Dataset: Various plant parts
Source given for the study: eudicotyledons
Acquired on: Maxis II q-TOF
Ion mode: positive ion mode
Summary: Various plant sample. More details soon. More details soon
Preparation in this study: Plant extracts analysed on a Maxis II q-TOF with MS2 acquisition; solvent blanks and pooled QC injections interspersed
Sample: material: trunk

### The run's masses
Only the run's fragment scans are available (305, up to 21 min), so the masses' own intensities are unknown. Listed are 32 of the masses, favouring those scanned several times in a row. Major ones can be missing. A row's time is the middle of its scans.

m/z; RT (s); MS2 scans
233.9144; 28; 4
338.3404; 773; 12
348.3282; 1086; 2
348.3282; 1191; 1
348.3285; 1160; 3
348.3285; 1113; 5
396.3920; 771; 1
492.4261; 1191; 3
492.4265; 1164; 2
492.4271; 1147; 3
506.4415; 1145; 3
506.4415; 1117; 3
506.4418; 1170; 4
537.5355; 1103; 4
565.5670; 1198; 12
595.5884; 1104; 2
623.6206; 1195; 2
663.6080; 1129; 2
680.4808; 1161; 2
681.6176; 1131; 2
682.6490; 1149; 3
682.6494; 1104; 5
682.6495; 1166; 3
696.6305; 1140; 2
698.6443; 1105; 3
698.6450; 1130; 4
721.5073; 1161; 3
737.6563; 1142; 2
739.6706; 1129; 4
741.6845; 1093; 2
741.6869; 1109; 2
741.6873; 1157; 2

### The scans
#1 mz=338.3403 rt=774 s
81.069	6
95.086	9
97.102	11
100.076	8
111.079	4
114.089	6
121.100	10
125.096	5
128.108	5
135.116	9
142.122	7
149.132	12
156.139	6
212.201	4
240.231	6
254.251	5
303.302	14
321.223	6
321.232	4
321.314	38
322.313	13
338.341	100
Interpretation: Level 3: C22H43NO | [M+H]+ | FA 22:1 amide or isomer. Belongs to fatty acid amide.
Peaks: 338.341: C22H44NO+ precursor; 321.314: C22H41O+; 303.302: C22H39+; 240.231: C15H30NO+; 212.201: C13H26NO+; 156.139: C9H18NO+; 149.132: C11H17+; 142.122: C8H16NO+; 135.116: C10H15+; 128.108: C7H14NO+; 125.096: C8H13O+; 121.100: C9H13+; 114.089: C6H12NO+; 111.079: C7H11O+; 100.076: C5H10NO+; 97.102: C7H13+; 95.086: C7H11+; 81.069: C6H9+

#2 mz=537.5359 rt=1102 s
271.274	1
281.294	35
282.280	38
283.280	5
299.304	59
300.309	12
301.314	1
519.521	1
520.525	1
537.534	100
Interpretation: Tentatively N-[2-(hexadecanoylamino)ethyl]hexadecanamide, CCCCCCCCCCCCCCCC(=O)NCCNC(=O)CCCCCCCCCCCCCCC or a related isomer (C34H68N2O2, [M+H]+). Estimated probability 0.67. Class: Fatty Acyls.
Peaks: 537.534: C34H69N2O2+ precursor; 299.304: C18H39N2O+; 282.280: C18H36NO+; 281.294: C18H37N2+

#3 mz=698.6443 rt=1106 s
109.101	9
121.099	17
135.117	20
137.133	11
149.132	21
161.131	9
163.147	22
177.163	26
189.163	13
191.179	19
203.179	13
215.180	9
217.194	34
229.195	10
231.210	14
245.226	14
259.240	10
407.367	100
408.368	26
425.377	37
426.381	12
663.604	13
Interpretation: C46H84NO3+; most likely C46H80O3 as [M+NH4]+. No structure assigned. Estimated probability 0.85. Class: Prenol lipids.
Peaks: 663.604: C46H79O2+; 425.377: C30H49O+; 259.240: C19H31+; 245.226: C18H29+; 231.210: C17H27+; 229.195: C17H25+; 217.194: C16H25+; 215.180: C16H23+; 203.179: C15H23+; 191.179: C14H23+; 189.163: C14H21+; 177.163: C13H21+; 163.147: C12H19+; 161.131: C12H17+; 149.132: C11H17+; 137.133: C10H17+; 135.117: C10H15+; 121.099: C9H13+; 109.101: C8H13+
Chance of each structure for C46H80O3 [M+NH4]+: 0.08 C=C(C)C1CCC2(C)CCC3(C)C(CCC4C5(C)C(OC(=O)CCCCCCCCCCCCCCC)CC(O)C(C)(C)C5CCC43C)C12; 0.04 C=C(C)C1CCC2(C)C(OC(=O)CCCCCCCCCCCCCCC)CC3(C)C(CCC4C5(C)CCC(O)C(C)(C)C5CCC43C)C12; 0.88 none of these

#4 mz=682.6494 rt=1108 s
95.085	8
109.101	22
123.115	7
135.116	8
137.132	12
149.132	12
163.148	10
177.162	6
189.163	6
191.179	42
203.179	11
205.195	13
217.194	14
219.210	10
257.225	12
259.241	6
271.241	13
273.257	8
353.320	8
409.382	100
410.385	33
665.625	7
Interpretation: C46H84NO2+; most likely C46H80O2 as [M+NH4]+. No structure assigned. Estimated probability 0.93.
Peaks: 665.625: C46H81O2+; 409.382: C30H49+; 353.320: C26H41+; 273.257: C20H33+; 271.241: C20H31+; 259.241: C19H31+; 257.225: C19H29+; 219.210: C16H27+; 217.194: C16H25+; 205.195: C15H25+; 203.179: C15H23+; 191.179: C14H23+; 189.163: C14H21+; 177.162: C13H21+; 163.148: C12H19+; 149.132: C11H17+; 137.132: C10H17+; 135.116: C10H15+; 123.115: C9H15+; 109.101: C8H13+; 95.085: C7H11+

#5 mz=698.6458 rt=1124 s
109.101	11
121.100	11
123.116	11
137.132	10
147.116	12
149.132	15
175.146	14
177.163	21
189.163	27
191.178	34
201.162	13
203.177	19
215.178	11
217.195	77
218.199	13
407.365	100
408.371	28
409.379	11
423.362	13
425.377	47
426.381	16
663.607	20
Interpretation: C46H84NO3+; most likely C46H80O3 as [M+NH4]+. No structure assigned. Estimated probability 0.86. Class: Prenol lipids.
Peaks: 663.607: C46H79O2+; 425.377: C30H49O+; 409.379: C30H49+; 217.195: C16H25+; 215.178: C16H23+; 203.177: C15H23+; 201.162: C15H21+; 191.178: C14H23+; 189.163: C14H21+; 177.163: C13H21+; 175.146: C13H19+; 149.132: C11H17+; 147.116: C11H15+; 137.132: C10H17+; 123.116: C9H15+; 121.100: C9H13+; 109.101: C8H13+
Chance of each structure for C46H80O3 [M+NH4]+: 0.08 C=C(C)C1CCC2(C)CCC3(C)C(CCC4C5(C)C(OC(=O)CCCCCCCCCCCCCCC)CC(O)C(C)(C)C5CCC43C)C12; 0.04 C=C(C)C1CCC2(C)C(OC(=O)CCCCCCCCCCCCCCC)CC3(C)C(CCC4C5(C)CCC(O)C(C)(C)C5CCC43C)C12; 0.88 none of these

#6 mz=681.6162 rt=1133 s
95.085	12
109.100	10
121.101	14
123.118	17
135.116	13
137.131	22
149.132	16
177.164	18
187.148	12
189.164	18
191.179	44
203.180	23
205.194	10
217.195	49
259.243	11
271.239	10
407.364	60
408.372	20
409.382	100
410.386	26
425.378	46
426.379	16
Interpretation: Appears at about the same time as scan 5, and together they fit one molecule, C46H80O3, as [M+NH4]+ there and [M+H]+ here. That would make the ion C46H81O3+.
Peaks: 425.378: C30H49O+; 409.382: C30H49+; 407.364: C30H47+; 271.239: C20H31+; 259.243: C19H31+; 217.195: C16H25+; 205.194: C15H25+; 203.180: C15H23+; 191.179: C14H23+; 189.164: C14H21+; 187.148: C14H19+; 177.164: C13H21+; 149.132: C11H17+; 137.131: C10H17+; 135.116: C10H15+; 123.118: C9H15+; 121.101: C9H13+; 109.100: C8H13+; 95.085: C7H11+

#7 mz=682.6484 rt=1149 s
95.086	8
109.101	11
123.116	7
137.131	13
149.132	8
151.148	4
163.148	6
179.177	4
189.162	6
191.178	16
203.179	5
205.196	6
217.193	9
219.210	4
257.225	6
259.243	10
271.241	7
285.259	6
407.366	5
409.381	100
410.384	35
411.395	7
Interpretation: C46H84NO2+; most likely C46H80O2 as [M+NH4]+. No structure assigned. Estimated probability 0.94.
Peaks: 411.395: C30H51+; 409.381: C30H49+; 285.259: C21H33+; 271.241: C20H31+; 259.243: C19H31+; 257.225: C19H29+; 219.210: C16H27+; 217.193: C16H25+; 205.196: C15H25+; 203.179: C15H23+; 191.178: C14H23+; 189.162: C14H21+; 163.148: C12H19+; 151.148: C11H19+; 149.132: C11H17+; 137.131: C10H17+; 123.116: C9H15+; 109.101: C8H13+; 95.086: C7H11+

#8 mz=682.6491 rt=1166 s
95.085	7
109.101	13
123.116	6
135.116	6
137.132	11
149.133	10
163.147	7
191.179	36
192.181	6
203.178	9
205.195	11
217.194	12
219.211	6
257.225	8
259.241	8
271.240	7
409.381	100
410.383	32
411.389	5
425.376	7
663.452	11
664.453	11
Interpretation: C46H84NO2+; most likely C46H80O2 as [M+NH4]+. No structure assigned. Estimated probability 0.93.
Peaks: 425.376: C30H49O+; 409.381: C30H49+; 271.240: C20H31+; 259.241: C19H31+; 257.225: C19H29+; 219.211: C16H27+; 217.194: C16H25+; 205.195: C15H25+; 203.178: C15H23+; 191.179: C14H23+; 163.147: C12H19+; 149.133: C11H17+; 137.132: C10H17+; 135.116: C10H15+; 123.116: C9H15+; 109.101: C8H13+; 95.085: C7H11+

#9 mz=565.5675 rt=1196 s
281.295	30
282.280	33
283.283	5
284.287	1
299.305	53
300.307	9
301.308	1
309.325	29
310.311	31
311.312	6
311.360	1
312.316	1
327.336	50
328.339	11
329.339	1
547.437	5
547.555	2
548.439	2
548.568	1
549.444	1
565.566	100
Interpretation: [M+H]+ of C36H72N2O2; probably N-[2-(hexadecanoylamino)ethyl]octadecanamide, CCCCCCCCCCCCCCCCCC(=O)NCCNC(=O)CCCCCCCCCCCCCCC or a near isomer. Estimated probability 0.72.
Peaks: 565.566: C36H73N2O2+ precursor; 327.336: C20H43N2O+; 310.311: C20H40NO+; 309.325: C20H41N2+; 299.305: C18H39N2O+; 282.280: C18H36NO+; 281.295: C18H37N2+

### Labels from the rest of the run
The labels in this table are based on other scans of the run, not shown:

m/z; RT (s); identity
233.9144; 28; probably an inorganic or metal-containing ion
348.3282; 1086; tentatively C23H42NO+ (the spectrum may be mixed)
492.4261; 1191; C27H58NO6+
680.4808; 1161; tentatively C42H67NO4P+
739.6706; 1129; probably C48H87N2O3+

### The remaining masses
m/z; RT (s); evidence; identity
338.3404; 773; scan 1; tentatively FA 22:1 amide or an isomer, C22H43NO [M+H]+, usually a lab contaminant
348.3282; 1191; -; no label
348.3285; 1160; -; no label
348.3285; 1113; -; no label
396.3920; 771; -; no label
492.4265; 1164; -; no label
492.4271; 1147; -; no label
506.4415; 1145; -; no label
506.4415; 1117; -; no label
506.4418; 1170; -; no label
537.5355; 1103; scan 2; tentatively N-[2-(hexadecanoylamino)ethyl]hexadecanamide or an isomer, C34H68N2O2 [M+H]+, usually a lab contaminant
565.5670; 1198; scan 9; likely N-[2-(hexadecanoylamino)ethyl]octadecanamide or an isomer, C36H72N2O2 [M+H]+, usually a lab contaminant
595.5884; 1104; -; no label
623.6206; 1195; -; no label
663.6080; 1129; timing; probably [M+H-H2O]+ of the molecule that gives 681.6176 (C46H80O3)
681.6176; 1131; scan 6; probably C46H80O3 [M+H]+
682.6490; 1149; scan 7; probably C46H80O2 [M+NH4]+
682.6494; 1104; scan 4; probably C46H80O2 [M+NH4]+
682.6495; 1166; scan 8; probably C46H80O2 [M+NH4]+
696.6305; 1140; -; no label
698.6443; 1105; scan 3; probably C46H80O3 [M+NH4]+
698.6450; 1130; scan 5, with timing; probably [M+NH4]+ of the molecule that gives 681.6176 (C46H80O3)
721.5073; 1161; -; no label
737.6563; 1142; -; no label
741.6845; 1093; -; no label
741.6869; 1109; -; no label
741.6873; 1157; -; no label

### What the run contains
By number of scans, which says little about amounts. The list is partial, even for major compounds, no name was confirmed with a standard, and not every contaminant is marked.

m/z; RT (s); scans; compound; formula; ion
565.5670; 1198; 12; likely N-[2-(hexadecanoylamino)ethyl]octadecanamide or an isomer, usually a lab contaminant; C36H72N2O2; [M+H]+
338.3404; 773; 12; tentatively FA 22:1 amide or an isomer, usually a lab contaminant; C22H43NO; [M+H]+
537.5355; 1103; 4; tentatively N-[2-(hexadecanoylamino)ethyl]hexadecanamide or an isomer, usually a lab contaminant; C34H68N2O2; [M+H]+